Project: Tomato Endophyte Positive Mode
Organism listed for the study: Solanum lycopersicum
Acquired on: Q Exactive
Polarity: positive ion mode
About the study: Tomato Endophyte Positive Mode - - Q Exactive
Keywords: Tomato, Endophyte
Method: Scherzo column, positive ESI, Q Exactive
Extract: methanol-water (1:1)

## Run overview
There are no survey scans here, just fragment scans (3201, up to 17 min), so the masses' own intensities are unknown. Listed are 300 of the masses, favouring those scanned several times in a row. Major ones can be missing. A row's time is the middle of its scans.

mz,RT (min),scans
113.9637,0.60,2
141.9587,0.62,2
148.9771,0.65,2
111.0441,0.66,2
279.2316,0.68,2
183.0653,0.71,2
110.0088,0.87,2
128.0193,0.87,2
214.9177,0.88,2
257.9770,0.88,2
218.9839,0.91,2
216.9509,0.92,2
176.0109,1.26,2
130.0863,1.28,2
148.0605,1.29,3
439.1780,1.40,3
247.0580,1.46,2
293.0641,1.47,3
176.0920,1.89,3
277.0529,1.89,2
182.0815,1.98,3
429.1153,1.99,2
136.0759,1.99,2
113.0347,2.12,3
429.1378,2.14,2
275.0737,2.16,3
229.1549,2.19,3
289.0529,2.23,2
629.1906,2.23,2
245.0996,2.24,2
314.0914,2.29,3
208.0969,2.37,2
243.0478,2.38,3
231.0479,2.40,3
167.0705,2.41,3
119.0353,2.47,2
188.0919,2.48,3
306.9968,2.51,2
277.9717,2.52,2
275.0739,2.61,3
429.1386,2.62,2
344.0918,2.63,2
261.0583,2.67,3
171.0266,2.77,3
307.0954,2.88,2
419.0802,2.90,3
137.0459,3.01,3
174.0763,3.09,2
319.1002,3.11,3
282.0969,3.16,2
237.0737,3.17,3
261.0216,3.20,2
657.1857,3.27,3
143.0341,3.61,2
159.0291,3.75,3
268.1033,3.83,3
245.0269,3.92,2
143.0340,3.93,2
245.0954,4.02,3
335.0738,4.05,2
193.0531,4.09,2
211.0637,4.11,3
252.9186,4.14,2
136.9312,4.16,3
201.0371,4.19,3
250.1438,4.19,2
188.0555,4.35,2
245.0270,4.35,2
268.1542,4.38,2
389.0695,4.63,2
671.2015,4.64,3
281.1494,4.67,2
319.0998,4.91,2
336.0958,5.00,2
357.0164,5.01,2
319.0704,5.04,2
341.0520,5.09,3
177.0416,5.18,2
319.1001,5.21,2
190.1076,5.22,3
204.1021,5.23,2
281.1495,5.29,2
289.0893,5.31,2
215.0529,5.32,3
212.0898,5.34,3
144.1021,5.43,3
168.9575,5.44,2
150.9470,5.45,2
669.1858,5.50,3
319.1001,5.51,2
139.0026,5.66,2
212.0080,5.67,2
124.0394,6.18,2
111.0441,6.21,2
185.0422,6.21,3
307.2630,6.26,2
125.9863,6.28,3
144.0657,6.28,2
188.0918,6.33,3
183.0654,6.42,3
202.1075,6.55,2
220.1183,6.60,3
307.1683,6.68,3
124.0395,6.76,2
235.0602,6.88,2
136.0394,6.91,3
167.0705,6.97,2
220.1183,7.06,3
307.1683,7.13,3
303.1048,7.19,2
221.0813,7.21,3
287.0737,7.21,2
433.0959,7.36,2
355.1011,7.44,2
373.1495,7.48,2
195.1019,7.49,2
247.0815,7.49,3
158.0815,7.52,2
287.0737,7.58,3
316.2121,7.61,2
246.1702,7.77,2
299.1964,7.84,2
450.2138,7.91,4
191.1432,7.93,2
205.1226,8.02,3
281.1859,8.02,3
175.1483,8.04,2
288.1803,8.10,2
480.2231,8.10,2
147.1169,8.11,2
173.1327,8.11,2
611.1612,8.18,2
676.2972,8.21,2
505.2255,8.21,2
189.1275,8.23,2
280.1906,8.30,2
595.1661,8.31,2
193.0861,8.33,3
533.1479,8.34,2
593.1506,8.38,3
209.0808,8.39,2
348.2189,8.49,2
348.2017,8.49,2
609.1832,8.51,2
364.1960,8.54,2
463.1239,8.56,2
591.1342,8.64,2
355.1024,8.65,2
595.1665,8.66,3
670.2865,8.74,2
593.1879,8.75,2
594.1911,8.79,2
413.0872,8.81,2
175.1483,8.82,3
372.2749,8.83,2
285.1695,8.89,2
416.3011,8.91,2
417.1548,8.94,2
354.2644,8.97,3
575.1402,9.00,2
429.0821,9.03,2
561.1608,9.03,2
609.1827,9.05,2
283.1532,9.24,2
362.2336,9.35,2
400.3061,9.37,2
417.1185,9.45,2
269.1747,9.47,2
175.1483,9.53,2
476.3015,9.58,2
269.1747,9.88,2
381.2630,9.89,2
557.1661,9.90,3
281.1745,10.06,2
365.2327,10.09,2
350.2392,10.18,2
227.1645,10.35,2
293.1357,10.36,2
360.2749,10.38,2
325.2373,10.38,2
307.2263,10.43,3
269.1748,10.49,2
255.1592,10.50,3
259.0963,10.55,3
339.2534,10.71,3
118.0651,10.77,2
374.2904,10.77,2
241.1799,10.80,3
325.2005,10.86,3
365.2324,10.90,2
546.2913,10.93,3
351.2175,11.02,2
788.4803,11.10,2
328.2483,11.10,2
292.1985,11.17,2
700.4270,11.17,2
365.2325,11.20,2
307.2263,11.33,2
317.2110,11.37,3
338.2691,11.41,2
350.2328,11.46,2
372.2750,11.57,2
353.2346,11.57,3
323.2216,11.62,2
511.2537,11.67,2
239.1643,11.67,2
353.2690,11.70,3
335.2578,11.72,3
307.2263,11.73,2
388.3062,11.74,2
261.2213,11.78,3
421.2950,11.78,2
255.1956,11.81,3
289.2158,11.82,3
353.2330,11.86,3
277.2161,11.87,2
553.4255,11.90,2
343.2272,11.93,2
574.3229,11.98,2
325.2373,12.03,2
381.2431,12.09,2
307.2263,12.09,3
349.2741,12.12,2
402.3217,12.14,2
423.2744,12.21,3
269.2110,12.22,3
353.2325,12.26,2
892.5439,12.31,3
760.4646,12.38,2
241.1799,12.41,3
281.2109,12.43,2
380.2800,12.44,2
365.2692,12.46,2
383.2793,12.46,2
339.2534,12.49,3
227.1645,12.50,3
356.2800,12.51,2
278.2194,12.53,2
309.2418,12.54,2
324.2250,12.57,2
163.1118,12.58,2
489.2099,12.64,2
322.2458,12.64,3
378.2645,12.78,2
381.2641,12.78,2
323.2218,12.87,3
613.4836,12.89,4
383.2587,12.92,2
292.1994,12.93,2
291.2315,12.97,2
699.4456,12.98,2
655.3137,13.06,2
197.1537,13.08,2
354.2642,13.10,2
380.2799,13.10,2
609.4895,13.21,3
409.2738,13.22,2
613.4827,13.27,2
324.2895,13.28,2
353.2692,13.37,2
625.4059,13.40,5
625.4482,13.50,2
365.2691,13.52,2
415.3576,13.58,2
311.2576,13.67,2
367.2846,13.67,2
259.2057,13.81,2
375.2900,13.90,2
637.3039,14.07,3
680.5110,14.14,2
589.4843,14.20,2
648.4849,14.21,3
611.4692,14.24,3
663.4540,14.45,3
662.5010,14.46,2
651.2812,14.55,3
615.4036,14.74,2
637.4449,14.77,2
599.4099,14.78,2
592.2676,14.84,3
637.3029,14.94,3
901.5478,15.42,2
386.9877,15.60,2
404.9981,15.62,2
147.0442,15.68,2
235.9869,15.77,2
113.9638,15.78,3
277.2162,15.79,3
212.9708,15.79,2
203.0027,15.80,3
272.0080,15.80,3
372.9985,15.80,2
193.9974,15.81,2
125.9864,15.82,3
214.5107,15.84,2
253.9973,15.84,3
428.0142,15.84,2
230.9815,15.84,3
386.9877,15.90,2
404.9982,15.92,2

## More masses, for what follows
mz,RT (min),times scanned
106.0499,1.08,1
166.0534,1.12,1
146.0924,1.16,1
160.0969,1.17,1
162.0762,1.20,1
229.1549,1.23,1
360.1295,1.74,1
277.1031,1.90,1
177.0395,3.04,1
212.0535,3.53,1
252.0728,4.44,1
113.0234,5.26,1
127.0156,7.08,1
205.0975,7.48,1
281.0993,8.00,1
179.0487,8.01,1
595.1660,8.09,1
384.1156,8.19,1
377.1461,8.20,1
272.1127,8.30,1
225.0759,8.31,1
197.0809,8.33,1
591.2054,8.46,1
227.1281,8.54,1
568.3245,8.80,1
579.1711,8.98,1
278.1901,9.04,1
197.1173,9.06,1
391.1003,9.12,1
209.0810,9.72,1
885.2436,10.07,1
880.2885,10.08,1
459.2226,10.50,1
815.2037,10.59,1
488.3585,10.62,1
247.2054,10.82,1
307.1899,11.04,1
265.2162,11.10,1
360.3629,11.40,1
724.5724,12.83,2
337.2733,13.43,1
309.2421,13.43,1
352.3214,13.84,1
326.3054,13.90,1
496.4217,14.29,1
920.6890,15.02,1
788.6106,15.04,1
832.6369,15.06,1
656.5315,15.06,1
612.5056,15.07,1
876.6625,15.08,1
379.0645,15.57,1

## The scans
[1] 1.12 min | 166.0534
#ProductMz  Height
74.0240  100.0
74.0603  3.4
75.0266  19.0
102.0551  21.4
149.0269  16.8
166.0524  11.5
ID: Level 2: Methionine sulfoxide | C5H11NO3S | [M+H]+ | CS(=O)CCC(N)C(=O)O. Class: Organic acids and derivatives > Carboxylic acids and derivatives.
Peak assignments: 166.0524 C5H12NO3S+ (precursor) | 149.0269 C5H9O3S+ (loss of NH3) | 102.0551 C4H8NO2+ from *CCC(N)C(=O)O | 74.0603 C3H8NO+ (loss of C2H4O2S) | 74.0240 C2H4NO2+ (loss of C3H8OS)

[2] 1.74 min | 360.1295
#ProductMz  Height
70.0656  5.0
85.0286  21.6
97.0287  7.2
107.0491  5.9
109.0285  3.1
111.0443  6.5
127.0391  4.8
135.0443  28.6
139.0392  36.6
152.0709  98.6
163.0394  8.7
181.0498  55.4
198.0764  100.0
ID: [M+H]+ of C15H21NO9; best candidate, uncertain: O=C(O)C(Cc1ccc(O)c(O)c1)NC1OC(CO)C(O)C(O)C1O. (p = 0.53). Class: Carboxylic acids and derivatives.
Peak assignments: 198.0764 C9H12NO4+ (loss of C6H10O5) | 181.0498 C9H9O4+ (loss of C6H13NO5) | 163.0394 C9H7O3+ (loss of C6H15NO6) | 152.0709 C8H10NO2+ | 139.0392 C7H7O3+ | 135.0443 C8H7O2+ | 127.0391 C6H7O3+ | 111.0443 C6H7O2+ | 107.0491 C7H7O+ | 97.0287 C5H5O2+ | 85.0286 C4H5O2+ | 70.0656 C4H8N+
Structure candidates for C15H21NO9 [M+H]+, most likely first: 53% O=C(O)C(Cc1ccc(O)c(O)c1)NC1OC(CO)C(O)C(O)C1O | 10% DOPA 3'-glucoside, NC(Cc1ccc(O)c(OC2OC(CO)C(O)C(O)C2O)c1)C(=O)O | 37% none of these

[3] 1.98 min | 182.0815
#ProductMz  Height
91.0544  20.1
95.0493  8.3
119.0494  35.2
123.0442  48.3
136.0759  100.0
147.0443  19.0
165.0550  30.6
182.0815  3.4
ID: C9H11NO3, seen as [M+H]+. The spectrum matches Tyrosine, NC(Cc1ccc(O)cc1)C(=O)O (MSI level 2). (Carboxylic acids and derivatives).
Peak assignments: 182.0815 C9H12NO3+ (precursor) | 165.0550 C9H9O3+ (loss of NH3) | 147.0443 C9H7O2+ (loss of H2O + NH3) | 136.0759 C8H10NO+ (loss of CH2O2) | 123.0442 C7H7O2+ (loss of C2H5NO) | 119.0494 C8H7O+ (loss of CH5NO2) | 95.0493 C6H7O+ (loss of C3H5NO2) | 91.0544 C7H7+ (loss of C2H5NO3)

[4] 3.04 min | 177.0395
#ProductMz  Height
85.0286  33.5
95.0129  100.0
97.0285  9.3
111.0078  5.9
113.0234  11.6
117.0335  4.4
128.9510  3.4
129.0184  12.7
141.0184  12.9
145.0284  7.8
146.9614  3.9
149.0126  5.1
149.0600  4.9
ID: C6H8O6, [M+H]+: Ascorbic acid or an isomer (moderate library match). O=C1OC(C(O)CO)C(O)=C1O Ambiguous: OCC(O)c1oc(O)c(O)c1O fits too. Belongs to Organoheterocyclic compounds > Dihydrofurans.
Peak assignments: 141.0184 C6H5O4+ (loss of 2 H2O) | 129.0184 C5H5O4+ (loss of CH4O2) | 113.0234 C5H5O3+ (loss of CH2O2 + H2O) | 111.0078 C5H3O3+ | 97.0285 C5H5O2+ (loss of CH4O4) | 95.0129 C5H3O2+ | 85.0286 C4H5O2+ (loss of C2H4O4)

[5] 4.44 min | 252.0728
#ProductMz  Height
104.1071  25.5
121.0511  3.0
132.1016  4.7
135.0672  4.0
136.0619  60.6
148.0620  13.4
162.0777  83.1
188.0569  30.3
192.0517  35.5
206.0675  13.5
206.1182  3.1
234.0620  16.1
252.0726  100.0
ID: [M+H]+ of C9H9N5O4; best candidate, uncertain: 2-(9H-purin-6-ylamino)butanedioic acid, O=C(O)CC(Nc1ncnc2[nH]cnc12)C(=O)O. (p = 0.59). Class: Carboxylic acids and derivatives.
Peak assignments: 252.0726 C9H10N5O4+ (precursor) | 234.0620 C9H8N5O3+ (loss of H2O) | 206.0675 C8H8N5O2+ (loss of CH2O2) | 192.0517 C7H6N5O2+ (loss of C2H4O2) | 188.0569 C8H6N5O+ (loss of CH2O2 + H2O) | 162.0777 C7H8N5+ (loss of C2H2O4) | 148.0620 C6H6N5+ (loss of C3H4O4) | 136.0619 C5H6N5+ (loss of C4H4O4) | 135.0672 C6H7N4+ (loss of C3H3NO4)
Structure candidates for C9H9N5O4 [M+H]+, most likely first: 59% 2-(9H-purin-6-ylamino)butanedioic acid, O=C(O)CC(Nc1ncnc2[nH]cnc12)C(=O)O | 41% none of these

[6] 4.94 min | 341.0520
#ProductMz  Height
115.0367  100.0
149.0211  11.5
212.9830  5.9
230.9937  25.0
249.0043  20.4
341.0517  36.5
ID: [M+Na]+ of C9H18O10S; probably O=S(=O)(O)CC1OC(OCC(O)CO)C(O)C(O)C1O or a near isomer. (p = 0.71). Class: Glycerolipids.
Peak assignments: 341.0517 C9H18NaO10S+ (precursor) | 249.0043 C6H10NaO7S+ (loss of C3H8O3) | 115.0367 C3H8NaO3+

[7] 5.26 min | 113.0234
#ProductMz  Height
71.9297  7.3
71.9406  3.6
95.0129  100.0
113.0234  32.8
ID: [M+H]+ of C5H4O3; a weak lead is 2-Furoic acid, O=C(O)c1ccco1 or something close to it. (p = 0.53). Class: Furans.
Peak assignments: 113.0234 C5H5O3+ (precursor) | 95.0129 C5H3O2+ (loss of H2O)
Structure candidates for C5H4O3 [M+H]+, most likely first: 42% 2-Furoic acid, O=C(O)c1ccco1 | 3% 3-Furoic acid, O=C(O)c1ccoc1 | 55% none of these

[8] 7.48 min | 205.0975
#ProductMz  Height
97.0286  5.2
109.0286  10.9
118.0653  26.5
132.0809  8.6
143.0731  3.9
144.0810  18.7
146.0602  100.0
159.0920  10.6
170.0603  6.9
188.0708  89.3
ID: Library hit: Tryptophan; C11H12N2O2; [M+H]+; NC(Cc1c[nH]c2ccccc12)C(=O)O. Ambiguous: O=C(O)CNCc1c[nH]c2ccccc12 fits too. Compound class: Organoheterocyclic compounds > Indoles and derivatives.
Peak assignments: 188.0708 C11H10NO2+ (loss of NH3) | 170.0603 C11H8NO+ (loss of H2O + NH3) | 159.0920 C10H11N2+ (loss of CH2O2) | 146.0602 C9H8NO+ (loss of C2H5NO) | 144.0810 C10H10N+ (loss of CH3NO2) | 132.0809 C9H10N+ (loss of C2H3NO2) | 118.0653 C8H8N+ (loss of C3H5NO2)

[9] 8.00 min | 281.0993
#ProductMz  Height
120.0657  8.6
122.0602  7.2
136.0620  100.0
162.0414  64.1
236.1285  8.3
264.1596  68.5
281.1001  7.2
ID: [M+H]+ of C10H12N6O4; best candidate, uncertain: 3-hydroxy-2-(7H-purin-6-ylcarbamoylamino)butanoic acid, CC(O)C(NC(=O)Nc1ncnc2nc[nH]c12)C(=O)O. (p = 0.62).
Peak assignments: 281.1001 C10H13N6O4+ (precursor) | 162.0414 C6H4N5O+ (loss of C4H9NO3) | 136.0620 C5H6N5+ (loss of C5H7NO4) | 122.0602 C7H8NO+ (loss of C3H5N5O3) | 120.0657 C4H10NO3+ (loss of C6H3N5O)
Structure candidates for C10H12N6O4 [M+H]+, most likely first: 62% 3-hydroxy-2-(7H-purin-6-ylcarbamoylamino)butanoic acid, CC(O)C(NC(=O)Nc1ncnc2nc[nH]c12)C(=O)O | 38% none of these

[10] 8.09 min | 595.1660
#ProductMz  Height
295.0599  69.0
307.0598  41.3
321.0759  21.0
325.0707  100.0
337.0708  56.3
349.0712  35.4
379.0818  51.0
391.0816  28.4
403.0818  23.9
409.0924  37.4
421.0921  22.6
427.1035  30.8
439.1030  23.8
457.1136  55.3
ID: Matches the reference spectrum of Vicenin 2. Formula C27H30O15, ion [M+H]+, structure O=c1cc(-c2ccc(O)cc2)oc2c(C3OC(CO)C(O)C(O)C3O)c(O)c(C3OC(CO)C(O)C(O)C3O)c(O)c12. Ambiguous: 5,7-dihydroxy-3-(4-hydroxyphenyl)-6,8-bis[3,4,5-trihydroxy-6-(hydroxymethyl)oxan-2-yl]chromen-4-one (O=c1c(-c2ccc(O)cc2)coc2c(C3OC(CO)C(O)C(O)C3O)c(O)c(C3OC(CO)C(O)C(O)C3O)c(O)c12) fits too. (Phenylpropanoids and polyketides / Flavonoids).
Peak assignments: 457.1136 C23H21O10+ (loss of C4H10O5) | 427.1035 C22H19O9+ (loss of C5H12O6) | 337.0708 C19H13O6+ | 325.0707 C18H13O6+ | 321.0759 C19H13O5+ | 307.0598 C18H11O5+ | 295.0599 C17H11O5+

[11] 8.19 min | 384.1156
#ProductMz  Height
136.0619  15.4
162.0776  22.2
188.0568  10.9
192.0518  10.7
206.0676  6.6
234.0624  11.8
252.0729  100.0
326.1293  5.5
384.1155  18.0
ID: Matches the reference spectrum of S-N6-succinyladenosine. Formula C14H17N5O8, ion [M+H]+, structure O=C(O)CC(Nc1ncnc2c1ncn2C1OC(CO)C(O)C1O)C(=O)O. (Purine nucleosides).
Peak assignments: 384.1155 C14H18N5O8+ (precursor) | 252.0729 C9H10N5O4+ from *n1cnc2c(NC(CC(=O)O)C(=O)O)ncnc21 | 234.0624 C9H8N5O3+ (loss of C5H10O5) | 206.0676 C8H8N5O2+ (loss of C6H10O6) | 192.0518 C7H6N5O2+ (loss of C7H12O6) | 188.0568 C8H6N5O+ (loss of C6H12O7) | 162.0776 C7H8N5+ | 136.0619 C5H6N5+ protonated adenine

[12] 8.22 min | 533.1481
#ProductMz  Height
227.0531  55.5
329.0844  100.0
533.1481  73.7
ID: [M+Na]+ of C20H30O15; a weak lead is CC(=O)OCC1OC(OC2(COC(C)=O)OC(CO)C(O)C2O)C(OC(C)=O)C(O)C1OC(C)=O or something close to it. (p = 0.50). Class: Carboxylic acids and derivatives.
Peak assignments: 533.1481 C20H30NaO15+ (precursor) | 329.0844 C12H18NaO9+ | 227.0531 C8H12NaO6+
Structure candidates for C20H30O15 [M+Na]+, most likely first: 11% CC(=O)OCC1OC(OC2(COC(C)=O)OC(CO)C(O)C2O)C(OC(C)=O)C(O)C1OC(C)=O | 11% CC(=O)OCC1OC(OC2(COC(C)=O)OC(CO)C(O)C2O)C(OC(C)=O)C(OC(C)=O)C1O | 78% none of these

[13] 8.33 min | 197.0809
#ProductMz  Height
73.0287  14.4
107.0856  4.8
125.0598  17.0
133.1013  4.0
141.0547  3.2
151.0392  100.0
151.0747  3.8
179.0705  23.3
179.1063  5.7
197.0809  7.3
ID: [M+H]+ of C10H12O4; best candidate, uncertain: beta-Hydroxypropiovanillone, COc1cc(C(=O)CCO)ccc1O. (p = 0.57). Class: Organooxygen compounds.
Peak assignments: 197.0809 C10H13O4+ (precursor) | 179.0705 C10H11O3+ (loss of H2O) | 151.0392 C8H7O3+ (loss of C2H6O) | 125.0598 C7H9O2+ (loss of C3H4O2) | 107.0856 C8H11+ (loss of C2H2O4) | 73.0287 C3H5O2+ (loss of C7H8O2)
Structure candidates for C10H12O4 [M+H]+, most likely first: 57% beta-Hydroxypropiovanillone, COc1cc(C(=O)CCO)ccc1O | 3% 3-hydroxy-1-(3-hydroxy-4-methoxyphenyl)propan-1-one, COc1ccc(C(=O)CCO)cc1O | 40% none of these

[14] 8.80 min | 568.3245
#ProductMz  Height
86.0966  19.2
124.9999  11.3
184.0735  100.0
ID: A weak lead: PC 18:1;O2, C26H50NO10P, [M+H]+. (p = 0.89).
Peak assignments: 184.0735 C5H15NO4P+ | 124.9999 C2H6O4P+ | 86.0966 C5H12N+

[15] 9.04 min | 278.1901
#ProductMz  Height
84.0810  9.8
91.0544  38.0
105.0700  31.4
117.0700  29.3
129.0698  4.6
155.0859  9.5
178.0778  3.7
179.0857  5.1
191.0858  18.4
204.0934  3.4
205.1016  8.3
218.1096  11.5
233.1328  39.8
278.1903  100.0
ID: [M+H]+ of Amitriptyline (C20H23N); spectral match. c12ccccc1C(=CCCN(C)C)c1ccccc1CC2. Compound class: Benzenoids > Dibenzocycloheptenes.
Peak assignments: 278.1903 C20H24N+ (precursor) | 233.1328 C18H17+ (loss of C2H7N) | 218.1096 C17H14+• | 205.1016 C16H13+ from *C=C1c2ccccc2CCc2ccccc21 | 191.0858 C15H11+ (loss of C5H13N) | 179.0857 C14H11+ (loss of C6H13N) | 155.0859 C12H11+ (loss of C8H13N) | 129.0698 C10H9+ (loss of C10H15N) | 117.0700 C9H9+ (loss of C11H15N) | 105.0700 C8H9+ (loss of C12H15N) | 91.0544 C7H7+ benzyl/tropylium | 84.0810 C5H10N+ (loss of C15H14)

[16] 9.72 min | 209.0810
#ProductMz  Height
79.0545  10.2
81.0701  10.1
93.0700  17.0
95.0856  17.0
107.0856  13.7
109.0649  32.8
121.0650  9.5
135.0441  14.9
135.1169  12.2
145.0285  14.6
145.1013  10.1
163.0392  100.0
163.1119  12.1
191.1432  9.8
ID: [M+H]+ of C11H12O4; a weak lead is Ethyl caffeate, CCOC(=O)C=Cc1ccc(O)c(O)c1 or something close to it. (p = 0.69).
Peak assignments: 163.0392 C9H7O3+ (loss of C2H6O) | 145.0285 C9H5O2+ | 135.0441 C8H7O2+ (loss of C3H6O2) | 121.0650 C8H9O+ (loss of C3H4O3) | 109.0649 C7H9O+ (loss of C4H4O3) | 107.0856 C8H11+ (loss of C3H2O4) | 95.0856 C7H11+ (loss of C4H2O4) | 93.0700 C7H9+ (loss of C4H4O4) | 81.0701 C6H9+ (loss of C5H4O4) | 79.0545 C6H7+ (loss of C5H6O4)
Structure candidates for C11H12O4 [M+H]+, most likely first: 26% Ethyl caffeate, CCOC(=O)C=Cc1ccc(O)c(O)c1 | 74% none of these

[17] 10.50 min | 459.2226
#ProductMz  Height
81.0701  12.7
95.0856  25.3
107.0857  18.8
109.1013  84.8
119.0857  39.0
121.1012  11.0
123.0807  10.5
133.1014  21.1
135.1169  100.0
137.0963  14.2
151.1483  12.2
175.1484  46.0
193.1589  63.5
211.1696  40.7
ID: [M+H]+ of C22H34O10; a weak lead is CC1=CC(=O)CC(C)(C)C1CCC(C)OC1OC(COC(=O)CC(=O)O)C(O)C(O)C1O or something close to it. (p = 0.52). Class: Fatty Acyls.
Peak assignments: 211.1696 C13H23O2+ | 193.1589 C13H21O+ | 175.1484 C13H19+ | 151.1483 C11H19+ | 137.0963 C9H13O+ | 135.1169 C10H15+ | 133.1014 C10H13+ | 123.0807 C8H11O+ | 119.0857 C9H11+ | 109.1013 C8H13+ | 107.0857 C8H11+ | 95.0856 C7H11+ | 81.0701 C6H9+
Structure candidates for C22H34O10 [M+H]+, most likely first: 40% CC1=CC(=O)CC(C)(C)C1CCC(C)OC1OC(COC(=O)CC(=O)O)C(O)C(O)C1O | 60% none of these

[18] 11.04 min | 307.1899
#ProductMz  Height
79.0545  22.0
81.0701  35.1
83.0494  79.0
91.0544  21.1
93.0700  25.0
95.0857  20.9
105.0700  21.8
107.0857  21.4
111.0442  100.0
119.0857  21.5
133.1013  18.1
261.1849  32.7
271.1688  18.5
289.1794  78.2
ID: A weak lead: FA 18:5;O2, C18H26O4, [M+H]+. (p = 0.51).
Peak assignments: 289.1794 C18H25O3+ (loss of H2O) | 271.1688 C18H23O2+ (loss of 2 H2O) | 261.1849 C17H25O2+ (loss of CH2O2) | 133.1013 C10H13+ (loss of C8H14O4) | 119.0857 C9H11+ (loss of C9H16O4) | 111.0442 C6H7O2+ (loss of C12H20O2) | 107.0857 C8H11+ | 105.0700 C8H9+ | 95.0857 C7H11+ | 93.0700 C7H9+ | 91.0544 C7H7+ | 83.0494 C5H7O+ | 81.0701 C6H9+ | 79.0545 C6H7+

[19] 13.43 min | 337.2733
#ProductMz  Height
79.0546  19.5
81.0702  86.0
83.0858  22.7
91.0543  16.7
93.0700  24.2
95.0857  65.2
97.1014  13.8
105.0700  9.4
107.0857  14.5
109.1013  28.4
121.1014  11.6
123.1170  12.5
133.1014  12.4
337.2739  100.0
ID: A weak lead: MG 18:2, C21H38O4, [M+H-H2O]+. (p = 0.58).
Peak assignments: 337.2739 C21H37O3+ (precursor) | 133.1014 C10H13+ | 123.1170 C9H15+ | 109.1013 C8H13+ | 107.0857 C8H11+ | 105.0700 C8H9+ | 97.1014 C7H13+ | 95.0857 C7H11+ | 93.0700 C7H9+ | 91.0543 C7H7+ | 83.0858 C6H11+ | 81.0702 C6H9+ | 79.0546 C6H7+

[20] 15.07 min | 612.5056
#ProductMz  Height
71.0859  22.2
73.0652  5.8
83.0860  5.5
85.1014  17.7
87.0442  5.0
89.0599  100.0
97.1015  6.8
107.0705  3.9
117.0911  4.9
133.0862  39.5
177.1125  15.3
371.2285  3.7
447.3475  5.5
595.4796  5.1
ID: [M+NH4]+ of C32H66O9; a weak lead is CCCCCCCCCCCCCCCCOCCOCCOCCOCCOCCOCCOCCOCCO or something close to it. (p = 0.54). Class: Organooxygen compounds.
Peak assignments: 595.4796 C32H67O9+ (loss of NH3) | 117.0911 C6H13O2+ | 97.1015 C7H13+ | 87.0442 C4H7O2+ | 85.1014 C6H13+ | 83.0860 C6H11+ | 73.0652 C4H9O+ | 71.0859 C5H11+

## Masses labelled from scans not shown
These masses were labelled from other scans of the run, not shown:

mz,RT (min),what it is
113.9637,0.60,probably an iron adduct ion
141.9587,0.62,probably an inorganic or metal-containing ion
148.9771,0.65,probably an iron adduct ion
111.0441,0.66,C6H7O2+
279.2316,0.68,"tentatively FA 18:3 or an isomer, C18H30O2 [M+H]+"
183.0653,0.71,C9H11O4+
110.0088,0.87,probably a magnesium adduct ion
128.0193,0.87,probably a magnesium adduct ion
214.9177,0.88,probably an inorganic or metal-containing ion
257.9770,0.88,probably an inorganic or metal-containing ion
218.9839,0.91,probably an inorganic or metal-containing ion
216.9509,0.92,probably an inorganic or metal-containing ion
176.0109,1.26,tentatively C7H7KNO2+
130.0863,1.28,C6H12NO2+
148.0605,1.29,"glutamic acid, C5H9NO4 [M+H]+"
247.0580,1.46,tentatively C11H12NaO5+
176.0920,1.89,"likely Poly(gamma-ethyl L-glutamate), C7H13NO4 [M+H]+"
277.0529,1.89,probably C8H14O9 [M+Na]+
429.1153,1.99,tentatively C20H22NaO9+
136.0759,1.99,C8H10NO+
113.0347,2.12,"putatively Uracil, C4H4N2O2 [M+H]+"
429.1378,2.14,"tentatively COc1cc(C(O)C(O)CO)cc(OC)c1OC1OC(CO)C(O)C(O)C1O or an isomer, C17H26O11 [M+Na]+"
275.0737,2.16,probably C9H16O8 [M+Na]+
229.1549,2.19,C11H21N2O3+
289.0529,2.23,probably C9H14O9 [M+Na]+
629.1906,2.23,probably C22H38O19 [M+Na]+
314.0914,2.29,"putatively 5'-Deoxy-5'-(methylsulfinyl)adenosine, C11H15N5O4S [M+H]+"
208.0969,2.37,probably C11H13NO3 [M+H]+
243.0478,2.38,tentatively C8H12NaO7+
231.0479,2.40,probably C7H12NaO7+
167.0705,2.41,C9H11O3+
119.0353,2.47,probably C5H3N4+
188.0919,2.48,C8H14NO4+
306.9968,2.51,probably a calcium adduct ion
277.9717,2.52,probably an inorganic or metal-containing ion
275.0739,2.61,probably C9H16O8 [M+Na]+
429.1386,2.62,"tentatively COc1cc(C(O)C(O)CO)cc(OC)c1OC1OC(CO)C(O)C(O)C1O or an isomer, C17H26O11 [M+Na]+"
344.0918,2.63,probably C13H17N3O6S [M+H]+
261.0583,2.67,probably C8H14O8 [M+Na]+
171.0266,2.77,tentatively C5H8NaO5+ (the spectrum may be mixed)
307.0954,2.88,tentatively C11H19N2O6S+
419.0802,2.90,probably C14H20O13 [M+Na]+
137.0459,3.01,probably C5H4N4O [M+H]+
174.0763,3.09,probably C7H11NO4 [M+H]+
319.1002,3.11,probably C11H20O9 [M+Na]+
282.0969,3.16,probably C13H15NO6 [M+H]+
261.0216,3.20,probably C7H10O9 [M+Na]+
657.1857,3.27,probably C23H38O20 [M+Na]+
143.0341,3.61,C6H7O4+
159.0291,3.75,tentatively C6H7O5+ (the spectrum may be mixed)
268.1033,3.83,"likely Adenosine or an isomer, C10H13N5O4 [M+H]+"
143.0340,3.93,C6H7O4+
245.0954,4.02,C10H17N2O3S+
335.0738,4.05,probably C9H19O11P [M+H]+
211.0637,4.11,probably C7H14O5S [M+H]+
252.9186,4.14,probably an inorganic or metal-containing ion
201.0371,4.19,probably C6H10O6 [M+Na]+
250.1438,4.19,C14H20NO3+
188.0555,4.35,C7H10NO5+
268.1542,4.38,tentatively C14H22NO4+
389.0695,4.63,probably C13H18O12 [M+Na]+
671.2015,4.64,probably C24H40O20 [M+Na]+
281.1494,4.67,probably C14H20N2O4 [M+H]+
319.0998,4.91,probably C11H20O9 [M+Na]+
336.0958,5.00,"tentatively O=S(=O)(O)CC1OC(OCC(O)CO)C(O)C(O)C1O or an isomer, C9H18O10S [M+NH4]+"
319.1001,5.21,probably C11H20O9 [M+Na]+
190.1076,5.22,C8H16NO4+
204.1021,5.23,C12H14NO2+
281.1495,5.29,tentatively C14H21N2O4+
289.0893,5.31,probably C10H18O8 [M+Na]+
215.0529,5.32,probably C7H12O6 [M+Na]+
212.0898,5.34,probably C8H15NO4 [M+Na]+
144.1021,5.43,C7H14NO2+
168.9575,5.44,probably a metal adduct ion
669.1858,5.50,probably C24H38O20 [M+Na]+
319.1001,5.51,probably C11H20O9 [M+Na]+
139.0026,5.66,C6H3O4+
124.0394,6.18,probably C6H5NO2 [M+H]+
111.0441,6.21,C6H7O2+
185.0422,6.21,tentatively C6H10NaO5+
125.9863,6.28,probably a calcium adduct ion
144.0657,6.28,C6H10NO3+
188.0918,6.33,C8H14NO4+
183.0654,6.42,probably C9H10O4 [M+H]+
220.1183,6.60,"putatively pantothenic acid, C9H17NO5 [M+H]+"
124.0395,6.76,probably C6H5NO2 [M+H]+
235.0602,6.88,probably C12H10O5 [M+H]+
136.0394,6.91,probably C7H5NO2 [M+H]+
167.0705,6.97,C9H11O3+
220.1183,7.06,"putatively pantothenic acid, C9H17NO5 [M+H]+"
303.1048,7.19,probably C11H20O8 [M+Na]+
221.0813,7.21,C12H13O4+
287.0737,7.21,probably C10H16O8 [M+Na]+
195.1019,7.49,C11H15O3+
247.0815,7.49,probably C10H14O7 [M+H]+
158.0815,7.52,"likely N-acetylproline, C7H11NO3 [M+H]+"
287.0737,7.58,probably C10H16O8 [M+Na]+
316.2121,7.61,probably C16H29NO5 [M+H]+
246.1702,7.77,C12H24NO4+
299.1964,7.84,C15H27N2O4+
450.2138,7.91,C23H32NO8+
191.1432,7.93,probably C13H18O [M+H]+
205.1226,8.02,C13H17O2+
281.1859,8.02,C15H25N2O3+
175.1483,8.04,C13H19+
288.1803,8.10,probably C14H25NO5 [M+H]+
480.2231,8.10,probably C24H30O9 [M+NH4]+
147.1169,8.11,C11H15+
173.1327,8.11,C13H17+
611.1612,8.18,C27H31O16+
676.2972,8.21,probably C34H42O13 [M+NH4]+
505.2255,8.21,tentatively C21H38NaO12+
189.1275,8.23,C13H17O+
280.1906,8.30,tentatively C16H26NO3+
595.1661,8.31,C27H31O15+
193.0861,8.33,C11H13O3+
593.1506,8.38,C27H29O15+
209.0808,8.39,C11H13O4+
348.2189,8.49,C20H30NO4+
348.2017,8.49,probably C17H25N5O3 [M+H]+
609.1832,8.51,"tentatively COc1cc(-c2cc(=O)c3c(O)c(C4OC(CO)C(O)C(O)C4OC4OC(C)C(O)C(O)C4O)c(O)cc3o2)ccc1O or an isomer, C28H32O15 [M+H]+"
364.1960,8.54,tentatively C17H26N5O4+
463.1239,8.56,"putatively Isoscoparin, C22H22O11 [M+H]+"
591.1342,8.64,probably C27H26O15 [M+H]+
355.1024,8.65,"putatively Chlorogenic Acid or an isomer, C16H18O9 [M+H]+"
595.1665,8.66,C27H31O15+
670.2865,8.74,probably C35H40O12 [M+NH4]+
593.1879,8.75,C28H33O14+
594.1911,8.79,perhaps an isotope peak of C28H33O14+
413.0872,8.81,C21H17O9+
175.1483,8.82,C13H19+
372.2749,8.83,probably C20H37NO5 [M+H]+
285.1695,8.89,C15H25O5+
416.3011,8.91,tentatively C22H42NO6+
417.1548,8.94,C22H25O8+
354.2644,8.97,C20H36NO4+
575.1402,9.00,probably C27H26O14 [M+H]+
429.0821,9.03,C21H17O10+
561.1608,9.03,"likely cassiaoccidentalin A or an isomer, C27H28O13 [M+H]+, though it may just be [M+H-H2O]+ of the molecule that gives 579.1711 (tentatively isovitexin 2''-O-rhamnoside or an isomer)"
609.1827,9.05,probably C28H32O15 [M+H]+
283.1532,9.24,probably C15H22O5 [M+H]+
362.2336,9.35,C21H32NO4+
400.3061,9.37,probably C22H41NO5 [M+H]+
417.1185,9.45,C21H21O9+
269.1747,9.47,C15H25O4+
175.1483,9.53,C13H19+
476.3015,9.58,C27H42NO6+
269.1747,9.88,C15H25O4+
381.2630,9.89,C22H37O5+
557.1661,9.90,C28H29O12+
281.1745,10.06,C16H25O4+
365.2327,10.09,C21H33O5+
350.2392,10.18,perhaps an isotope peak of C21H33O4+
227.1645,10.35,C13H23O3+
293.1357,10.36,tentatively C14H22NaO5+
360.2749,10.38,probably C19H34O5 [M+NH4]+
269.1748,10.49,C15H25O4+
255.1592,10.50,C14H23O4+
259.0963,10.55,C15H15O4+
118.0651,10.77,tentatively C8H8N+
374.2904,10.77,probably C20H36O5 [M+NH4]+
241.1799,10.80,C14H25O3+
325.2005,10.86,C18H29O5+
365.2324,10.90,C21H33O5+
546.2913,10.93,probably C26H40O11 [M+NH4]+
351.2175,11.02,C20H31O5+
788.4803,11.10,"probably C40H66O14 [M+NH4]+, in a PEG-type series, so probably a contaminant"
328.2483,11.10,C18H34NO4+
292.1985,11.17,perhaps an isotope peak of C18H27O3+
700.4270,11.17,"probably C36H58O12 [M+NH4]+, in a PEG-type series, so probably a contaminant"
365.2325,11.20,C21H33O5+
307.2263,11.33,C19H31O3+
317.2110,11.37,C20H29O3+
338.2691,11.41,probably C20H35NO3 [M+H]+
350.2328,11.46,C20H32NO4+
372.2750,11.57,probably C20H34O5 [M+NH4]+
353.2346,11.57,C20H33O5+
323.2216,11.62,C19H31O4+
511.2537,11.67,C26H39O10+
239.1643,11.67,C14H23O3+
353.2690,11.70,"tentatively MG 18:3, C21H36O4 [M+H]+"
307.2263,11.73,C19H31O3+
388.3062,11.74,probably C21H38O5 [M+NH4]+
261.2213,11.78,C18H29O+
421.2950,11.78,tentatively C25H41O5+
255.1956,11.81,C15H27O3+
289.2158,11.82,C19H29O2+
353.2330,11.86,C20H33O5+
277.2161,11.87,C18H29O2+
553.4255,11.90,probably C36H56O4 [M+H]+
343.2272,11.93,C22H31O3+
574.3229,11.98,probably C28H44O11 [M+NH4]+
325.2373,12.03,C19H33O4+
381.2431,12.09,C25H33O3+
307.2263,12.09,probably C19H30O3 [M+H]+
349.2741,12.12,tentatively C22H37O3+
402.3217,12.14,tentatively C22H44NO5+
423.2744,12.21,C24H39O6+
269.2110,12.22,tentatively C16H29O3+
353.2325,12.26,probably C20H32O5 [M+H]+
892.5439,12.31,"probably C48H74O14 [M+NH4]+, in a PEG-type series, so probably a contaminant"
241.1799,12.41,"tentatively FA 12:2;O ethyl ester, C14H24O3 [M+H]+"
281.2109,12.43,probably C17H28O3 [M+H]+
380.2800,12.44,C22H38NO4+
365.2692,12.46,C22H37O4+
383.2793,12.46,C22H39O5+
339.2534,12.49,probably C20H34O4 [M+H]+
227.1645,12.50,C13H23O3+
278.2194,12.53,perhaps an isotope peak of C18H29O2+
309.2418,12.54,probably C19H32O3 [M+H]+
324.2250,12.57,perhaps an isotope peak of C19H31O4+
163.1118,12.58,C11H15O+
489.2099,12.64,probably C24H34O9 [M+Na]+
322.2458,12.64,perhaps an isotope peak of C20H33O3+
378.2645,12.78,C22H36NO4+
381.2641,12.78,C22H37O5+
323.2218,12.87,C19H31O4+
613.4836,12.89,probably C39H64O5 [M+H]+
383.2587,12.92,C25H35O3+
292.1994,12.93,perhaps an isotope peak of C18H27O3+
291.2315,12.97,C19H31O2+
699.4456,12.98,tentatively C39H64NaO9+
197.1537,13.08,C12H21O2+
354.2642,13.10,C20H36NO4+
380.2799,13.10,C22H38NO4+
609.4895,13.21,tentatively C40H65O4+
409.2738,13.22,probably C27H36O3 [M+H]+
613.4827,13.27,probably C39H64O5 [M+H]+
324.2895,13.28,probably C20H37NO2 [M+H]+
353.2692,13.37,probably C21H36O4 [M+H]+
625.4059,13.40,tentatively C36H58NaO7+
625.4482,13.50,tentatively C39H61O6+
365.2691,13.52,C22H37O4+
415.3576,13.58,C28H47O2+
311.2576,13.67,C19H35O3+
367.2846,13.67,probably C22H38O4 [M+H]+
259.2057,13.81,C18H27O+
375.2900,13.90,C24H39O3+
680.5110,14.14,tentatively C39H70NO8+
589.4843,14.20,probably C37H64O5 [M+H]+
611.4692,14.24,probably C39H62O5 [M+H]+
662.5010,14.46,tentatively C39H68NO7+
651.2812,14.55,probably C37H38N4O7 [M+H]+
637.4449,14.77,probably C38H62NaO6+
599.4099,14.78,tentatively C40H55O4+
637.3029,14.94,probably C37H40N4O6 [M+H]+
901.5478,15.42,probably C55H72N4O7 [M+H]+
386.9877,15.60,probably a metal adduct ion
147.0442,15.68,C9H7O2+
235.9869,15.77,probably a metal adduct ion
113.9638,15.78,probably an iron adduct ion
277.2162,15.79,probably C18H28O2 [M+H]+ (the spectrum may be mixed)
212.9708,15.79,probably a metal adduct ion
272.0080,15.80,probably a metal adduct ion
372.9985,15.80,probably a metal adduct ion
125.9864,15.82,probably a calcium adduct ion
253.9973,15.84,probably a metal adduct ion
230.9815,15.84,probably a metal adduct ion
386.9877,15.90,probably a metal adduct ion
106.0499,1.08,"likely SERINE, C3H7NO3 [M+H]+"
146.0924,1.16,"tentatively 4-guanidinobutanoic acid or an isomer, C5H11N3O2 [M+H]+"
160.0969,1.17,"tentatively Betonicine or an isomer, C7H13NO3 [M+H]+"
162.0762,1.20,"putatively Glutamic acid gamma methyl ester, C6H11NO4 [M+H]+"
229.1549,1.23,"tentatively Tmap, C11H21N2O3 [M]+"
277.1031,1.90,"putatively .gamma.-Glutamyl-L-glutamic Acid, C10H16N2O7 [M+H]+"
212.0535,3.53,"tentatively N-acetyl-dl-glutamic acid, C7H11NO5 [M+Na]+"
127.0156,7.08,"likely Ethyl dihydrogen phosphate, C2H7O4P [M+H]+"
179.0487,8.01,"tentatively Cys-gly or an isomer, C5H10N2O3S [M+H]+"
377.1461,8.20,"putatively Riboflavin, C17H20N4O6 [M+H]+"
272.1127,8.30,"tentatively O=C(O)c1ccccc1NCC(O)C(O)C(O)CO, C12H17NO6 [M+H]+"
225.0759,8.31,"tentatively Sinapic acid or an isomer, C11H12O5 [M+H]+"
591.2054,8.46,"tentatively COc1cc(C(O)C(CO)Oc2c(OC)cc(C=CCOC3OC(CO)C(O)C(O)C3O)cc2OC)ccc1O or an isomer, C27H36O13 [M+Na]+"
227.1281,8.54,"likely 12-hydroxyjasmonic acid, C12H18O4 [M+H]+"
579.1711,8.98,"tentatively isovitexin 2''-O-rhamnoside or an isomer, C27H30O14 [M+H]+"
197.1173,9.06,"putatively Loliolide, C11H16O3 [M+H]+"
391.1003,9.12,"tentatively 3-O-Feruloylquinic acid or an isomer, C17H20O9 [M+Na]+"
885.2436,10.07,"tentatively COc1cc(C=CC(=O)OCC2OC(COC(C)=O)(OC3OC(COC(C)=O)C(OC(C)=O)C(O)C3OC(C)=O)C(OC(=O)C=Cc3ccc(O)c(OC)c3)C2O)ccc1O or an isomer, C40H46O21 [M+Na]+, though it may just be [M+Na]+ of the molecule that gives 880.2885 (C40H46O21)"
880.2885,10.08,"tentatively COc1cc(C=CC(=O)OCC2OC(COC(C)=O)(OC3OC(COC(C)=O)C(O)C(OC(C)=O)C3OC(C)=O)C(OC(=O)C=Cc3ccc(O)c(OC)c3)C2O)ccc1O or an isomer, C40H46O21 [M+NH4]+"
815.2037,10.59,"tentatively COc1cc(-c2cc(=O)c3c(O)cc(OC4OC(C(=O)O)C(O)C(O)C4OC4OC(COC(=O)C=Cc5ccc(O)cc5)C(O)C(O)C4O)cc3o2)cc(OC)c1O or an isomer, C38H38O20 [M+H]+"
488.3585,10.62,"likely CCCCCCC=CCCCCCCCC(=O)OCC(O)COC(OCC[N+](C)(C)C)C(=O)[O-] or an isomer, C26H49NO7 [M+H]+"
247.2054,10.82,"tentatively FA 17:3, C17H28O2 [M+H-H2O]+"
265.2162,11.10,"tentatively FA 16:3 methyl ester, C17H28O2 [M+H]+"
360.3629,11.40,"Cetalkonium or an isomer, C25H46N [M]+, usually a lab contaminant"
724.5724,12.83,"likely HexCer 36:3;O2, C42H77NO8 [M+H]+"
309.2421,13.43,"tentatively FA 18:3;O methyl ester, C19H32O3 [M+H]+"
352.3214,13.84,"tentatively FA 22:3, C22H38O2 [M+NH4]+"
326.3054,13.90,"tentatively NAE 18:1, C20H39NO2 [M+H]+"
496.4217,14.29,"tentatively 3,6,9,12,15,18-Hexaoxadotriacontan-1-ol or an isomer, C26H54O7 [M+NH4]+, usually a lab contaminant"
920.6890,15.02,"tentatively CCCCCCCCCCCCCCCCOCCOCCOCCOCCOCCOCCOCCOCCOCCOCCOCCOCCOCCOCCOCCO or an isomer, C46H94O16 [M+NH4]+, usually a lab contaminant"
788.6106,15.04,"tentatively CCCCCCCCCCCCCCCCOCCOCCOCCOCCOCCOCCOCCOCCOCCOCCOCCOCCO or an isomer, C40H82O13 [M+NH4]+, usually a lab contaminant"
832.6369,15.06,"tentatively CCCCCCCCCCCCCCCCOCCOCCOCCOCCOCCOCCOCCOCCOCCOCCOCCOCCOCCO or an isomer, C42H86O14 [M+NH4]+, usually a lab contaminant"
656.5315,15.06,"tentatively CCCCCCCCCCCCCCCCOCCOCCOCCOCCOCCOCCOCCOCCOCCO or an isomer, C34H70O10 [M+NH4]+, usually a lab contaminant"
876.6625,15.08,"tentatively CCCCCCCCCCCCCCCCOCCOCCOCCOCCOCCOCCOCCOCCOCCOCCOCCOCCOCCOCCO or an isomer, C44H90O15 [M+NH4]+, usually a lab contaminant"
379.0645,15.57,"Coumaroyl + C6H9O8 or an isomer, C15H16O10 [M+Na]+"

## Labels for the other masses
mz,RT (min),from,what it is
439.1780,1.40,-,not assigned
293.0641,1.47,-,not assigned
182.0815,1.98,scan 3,"putatively Tyrosine, C9H11NO3 [M+H]+"
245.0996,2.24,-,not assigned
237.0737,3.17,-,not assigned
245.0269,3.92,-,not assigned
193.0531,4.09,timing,probably [M+H-H2O]+ of the molecule that gives 211.0637 (C7H14O5S)
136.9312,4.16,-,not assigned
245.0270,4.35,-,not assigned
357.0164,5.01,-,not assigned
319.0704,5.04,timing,probably [M+H]+ of the molecule that gives 341.0520 (likely O=S(=O)(O)CC1OC(OCC(O)CO)C(O)C(O)C1O or an isomer)
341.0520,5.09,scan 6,"likely O=S(=O)(O)CC1OC(OCC(O)CO)C(O)C(O)C1O or an isomer, C9H18O10S [M+Na]+"
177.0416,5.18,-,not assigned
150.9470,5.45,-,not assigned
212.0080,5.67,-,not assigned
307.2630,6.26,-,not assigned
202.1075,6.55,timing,probably [M+H-H2O]+ of the molecule that gives 220.1183 (putatively pantothenic acid)
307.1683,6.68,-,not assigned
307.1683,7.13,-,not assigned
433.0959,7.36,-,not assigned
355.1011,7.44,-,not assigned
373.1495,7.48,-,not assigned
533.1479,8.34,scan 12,"tentatively CC(=O)OCC1OC(OC2(COC(C)=O)OC(CO)C(O)C2O)C(OC(C)=O)C(O)C1OC(C)=O or an isomer, C20H30O15 [M+Na]+"
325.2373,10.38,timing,probably [M+H-H2O]+ of the molecule that gives 360.2749 (C19H34O5)
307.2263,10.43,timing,probably [M+H-2H2O]+ of the molecule that gives 360.2749 (C19H34O5)
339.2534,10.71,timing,probably [M+H-H2O]+ of the molecule that gives 374.2904 (C20H36O5)
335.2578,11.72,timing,probably [M+H-H2O]+ of the molecule that gives 353.2690 (tentatively MG 18:3)
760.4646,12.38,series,"likely a PEG-type polymer or detergent, one of a series 44.026 Da apart in neutral mass"
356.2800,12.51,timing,probably [M+NH4]+ of the molecule that gives 339.2534 (C20H34O4)
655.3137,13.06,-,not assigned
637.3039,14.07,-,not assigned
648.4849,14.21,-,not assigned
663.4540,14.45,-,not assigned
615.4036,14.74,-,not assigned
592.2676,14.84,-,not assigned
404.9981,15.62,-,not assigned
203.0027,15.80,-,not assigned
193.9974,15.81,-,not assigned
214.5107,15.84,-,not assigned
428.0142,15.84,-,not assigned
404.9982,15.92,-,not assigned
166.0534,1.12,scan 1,"putatively Methionine sulfoxide, C5H11NO3S [M+H]+"
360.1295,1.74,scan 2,"tentatively O=C(O)C(Cc1ccc(O)c(O)c1)NC1OC(CO)C(O)C(O)C1O, C15H21NO9 [M+H]+"
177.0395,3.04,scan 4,"tentatively Ascorbic acid or an isomer, C6H8O6 [M+H]+"
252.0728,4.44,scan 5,"tentatively 2-(9H-purin-6-ylamino)butanedioic acid, C9H9N5O4 [M+H]+"
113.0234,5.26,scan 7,"tentatively 2-Furoic acid or an isomer, C5H4O3 [M+H]+"
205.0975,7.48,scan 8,"putatively Tryptophan or an isomer, C11H12N2O2 [M+H]+"
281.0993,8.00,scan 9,"tentatively 3-hydroxy-2-(7H-purin-6-ylcarbamoylamino)butanoic acid, C10H12N6O4 [M+H]+"
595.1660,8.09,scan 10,"putatively Vicenin 2 or an isomer, C27H30O15 [M+H]+"
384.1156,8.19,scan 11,"putatively S-N6-succinyladenosine, C14H17N5O8 [M+H]+"
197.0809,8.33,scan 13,"tentatively beta-Hydroxypropiovanillone, C10H12O4 [M+H]+"
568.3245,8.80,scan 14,"tentatively PC 18:1;O2, C26H50NO10P [M+H]+"
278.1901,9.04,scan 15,"putatively Amitriptyline, C20H23N [M+H]+"
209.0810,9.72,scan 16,"tentatively Ethyl caffeate or an isomer, C11H12O4 [M+H]+"
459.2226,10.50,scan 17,"tentatively CC1=CC(=O)CC(C)(C)C1CCC(C)OC1OC(COC(=O)CC(=O)O)C(O)C(O)C1O or an isomer, C22H34O10 [M+H]+"
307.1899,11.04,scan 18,"tentatively FA 18:5;O2, C18H26O4 [M+H]+"
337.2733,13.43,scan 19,"tentatively MG 18:2, C21H38O4 [M+H-H2O]+"
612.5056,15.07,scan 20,"tentatively CCCCCCCCCCCCCCCCOCCOCCOCCOCCOCCOCCOCCOCCO or an isomer, C32H66O9 [M+NH4]+, usually a lab contaminant"

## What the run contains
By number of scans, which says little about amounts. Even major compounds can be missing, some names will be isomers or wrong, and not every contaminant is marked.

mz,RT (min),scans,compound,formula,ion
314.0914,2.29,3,putatively 5'-Deoxy-5'-(methylsulfinyl)adenosine,C11H15N5O4S,[M+H]+
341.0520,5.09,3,likely O=S(=O)(O)CC1OC(OCC(O)CO)C(O)C(O)C1O or an isomer,C9H18O10S,[M+Na]+
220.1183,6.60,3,putatively pantothenic acid,C9H17NO5,[M+H]+
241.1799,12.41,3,tentatively FA 12:2;O ethyl ester,C14H24O3,[M+H]+
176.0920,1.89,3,likely Poly(gamma-ethyl L-glutamate),C7H13NO4,[M+H]+
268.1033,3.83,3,likely Adenosine or an isomer,C10H13N5O4,[M+H]+
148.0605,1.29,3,glutamic acid,C5H9NO4,[M+H]+
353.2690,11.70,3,tentatively MG 18:3,C21H36O4,[M+H]+
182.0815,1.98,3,putatively Tyrosine,C9H11NO3,[M+H]+
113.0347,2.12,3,putatively Uracil,C4H4N2O2,[M+H]+
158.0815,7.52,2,likely N-acetylproline,C7H11NO3,[M+H]+
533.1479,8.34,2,tentatively CC(=O)OCC1OC(OC2(COC(C)=O)OC(CO)C(O)C2O)C(OC(C)=O)C(O)C1OC(C)=O or an isomer,C20H30O15,[M+Na]+
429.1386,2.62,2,tentatively COc1cc(C(O)C(O)CO)cc(OC)c1OC1OC(CO)C(O)C(O)C1O or an isomer,C17H26O11,[M+Na]+
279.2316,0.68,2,tentatively FA 18:3 or an isomer,C18H30O2,[M+H]+
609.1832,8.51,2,tentatively COc1cc(-c2cc(=O)c3c(O)c(C4OC(CO)C(O)C(O)C4OC4OC(C)C(O)C(O)C4O)c(O)cc3o2)ccc1O or an isomer,C28H32O15,[M+H]+
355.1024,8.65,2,putatively Chlorogenic Acid or an isomer,C16H18O9,[M+H]+
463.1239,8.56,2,putatively Isoscoparin,C22H22O11,[M+H]+
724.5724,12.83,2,likely HexCer 36:3;O2,C42H77NO8,[M+H]+
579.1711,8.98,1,tentatively isovitexin 2''-O-rhamnoside or an isomer,C27H30O14,[M+H]+
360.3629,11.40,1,"Cetalkonium or an isomer, usually a lab contaminant",C25H46N,[M]+
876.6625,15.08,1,"tentatively CCCCCCCCCCCCCCCCOCCOCCOCCOCCOCCOCCOCCOCCOCCOCCOCCOCCOCCOCCO or an isomer, usually a lab contaminant",C44H90O15,[M+NH4]+
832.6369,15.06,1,"tentatively CCCCCCCCCCCCCCCCOCCOCCOCCOCCOCCOCCOCCOCCOCCOCCOCCOCCOCCO or an isomer, usually a lab contaminant",C42H86O14,[M+NH4]+
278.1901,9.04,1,putatively Amitriptyline,C20H23N,[M+H]+
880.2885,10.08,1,tentatively COc1cc(C=CC(=O)OCC2OC(COC(C)=O)(OC3OC(COC(C)=O)C(O)C(OC(C)=O)C3OC(C)=O)C(OC(=O)C=Cc3ccc(O)c(OC)c3)C2O)ccc1O or an isomer,C40H46O21,[M+NH4]+
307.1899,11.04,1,tentatively FA 18:5;O2,C18H26O4,[M+H]+
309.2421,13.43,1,tentatively FA 18:3;O methyl ester,C19H32O3,[M+H]+
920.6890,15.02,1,"tentatively CCCCCCCCCCCCCCCCOCCOCCOCCOCCOCCOCCOCCOCCOCCOCCOCCOCCOCCOCCOCCO or an isomer, usually a lab contaminant",C46H94O16,[M+NH4]+
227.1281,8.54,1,likely 12-hydroxyjasmonic acid,C12H18O4,[M+H]+
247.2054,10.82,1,tentatively FA 17:3,C17H28O2,[M+H-H2O]+
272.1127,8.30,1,tentatively O=C(O)c1ccccc1NCC(O)C(O)C(O)CO,C12H17NO6,[M+H]+
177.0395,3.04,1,tentatively Ascorbic acid or an isomer,C6H8O6,[M+H]+
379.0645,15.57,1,Coumaroyl + C6H9O8 or an isomer,C15H16O10,[M+Na]+
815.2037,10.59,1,tentatively COc1cc(-c2cc(=O)c3c(O)cc(OC4OC(C(=O)O)C(O)C(O)C4OC4OC(COC(=O)C=Cc5ccc(O)cc5)C(O)C(O)C4O)cc3o2)cc(OC)c1O or an isomer,C38H38O20,[M+H]+
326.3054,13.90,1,tentatively NAE 18:1,C20H39NO2,[M+H]+
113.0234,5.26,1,tentatively 2-Furoic acid or an isomer,C5H4O3,[M+H]+
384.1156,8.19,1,putatively S-N6-succinyladenosine,C14H17N5O8,[M+H]+
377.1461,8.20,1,putatively Riboflavin,C17H20N4O6,[M+H]+
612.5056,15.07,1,"tentatively CCCCCCCCCCCCCCCCOCCOCCOCCOCCOCCOCCOCCOCCO or an isomer, usually a lab contaminant",C32H66O9,[M+NH4]+
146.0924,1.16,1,tentatively 4-guanidinobutanoic acid or an isomer,C5H11N3O2,[M+H]+
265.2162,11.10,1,tentatively FA 16:3 methyl ester,C17H28O2,[M+H]+
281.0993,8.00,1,tentatively 3-hydroxy-2-(7H-purin-6-ylcarbamoylamino)butanoic acid,C10H12N6O4,[M+H]+
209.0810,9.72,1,tentatively Ethyl caffeate or an isomer,C11H12O4,[M+H]+
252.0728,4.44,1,tentatively 2-(9H-purin-6-ylamino)butanedioic acid,C9H9N5O4,[M+H]+
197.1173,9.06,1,putatively Loliolide,C11H16O3,[M+H]+
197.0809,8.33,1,tentatively beta-Hydroxypropiovanillone,C10H12O4,[M+H]+
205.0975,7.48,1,putatively Tryptophan or an isomer,C11H12N2O2,[M+H]+
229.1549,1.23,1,tentatively Tmap,C11H21N2O3,[M]+
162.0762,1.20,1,putatively Glutamic acid gamma methyl ester,C6H11NO4,[M+H]+
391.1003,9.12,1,tentatively 3-O-Feruloylquinic acid or an isomer,C17H20O9,[M+Na]+
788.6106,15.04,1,"tentatively CCCCCCCCCCCCCCCCOCCOCCOCCOCCOCCOCCOCCOCCOCCOCCOCCOCCO or an isomer, usually a lab contaminant",C40H82O13,[M+NH4]+
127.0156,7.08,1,likely Ethyl dihydrogen phosphate,C2H7O4P,[M+H]+
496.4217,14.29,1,"tentatively 3,6,9,12,15,18-Hexaoxadotriacontan-1-ol or an isomer, usually a lab contaminant",C26H54O7,[M+NH4]+
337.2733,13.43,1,tentatively MG 18:2,C21H38O4,[M+H-H2O]+
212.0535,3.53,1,tentatively N-acetyl-dl-glutamic acid,C7H11NO5,[M+Na]+
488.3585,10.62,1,likely CCCCCCC=CCCCCCCCC(=O)OCC(O)COC(OCC[N+](C)(C)C)C(=O)[O-] or an isomer,C26H49NO7,[M+H]+
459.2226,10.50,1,tentatively CC1=CC(=O)CC(C)(C)C1CCC(C)OC1OC(COC(=O)CC(=O)O)C(O)C(O)C1O or an isomer,C22H34O10,[M+H]+
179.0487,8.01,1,tentatively Cys-gly or an isomer,C5H10N2O3S,[M+H]+
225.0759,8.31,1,tentatively Sinapic acid or an isomer,C11H12O5,[M+H]+
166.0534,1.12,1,putatively Methionine sulfoxide,C5H11NO3S,[M+H]+
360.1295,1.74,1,tentatively O=C(O)C(Cc1ccc(O)c(O)c1)NC1OC(CO)C(O)C(O)C1O,C15H21NO9,[M+H]+
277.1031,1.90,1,putatively .gamma.-Glutamyl-L-glutamic Acid,C10H16N2O7,[M+H]+
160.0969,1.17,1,tentatively Betonicine or an isomer,C7H13NO3,[M+H]+
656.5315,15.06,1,"tentatively CCCCCCCCCCCCCCCCOCCOCCOCCOCCOCCOCCOCCOCCOCCO or an isomer, usually a lab contaminant",C34H70O10,[M+NH4]+
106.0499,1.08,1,likely SERINE,C3H7NO3,[M+H]+
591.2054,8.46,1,tentatively COc1cc(C(O)C(CO)Oc2c(OC)cc(C=CCOC3OC(CO)C(O)C(O)C3O)cc2OC)ccc1O or an isomer,C27H36O13,[M+Na]+
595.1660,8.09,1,putatively Vicenin 2 or an isomer,C27H30O15,[M+H]+
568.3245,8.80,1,tentatively PC 18:1;O2,C26H50NO10P,[M+H]+
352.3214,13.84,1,tentatively FA 22:3,C22H38O2,[M+NH4]+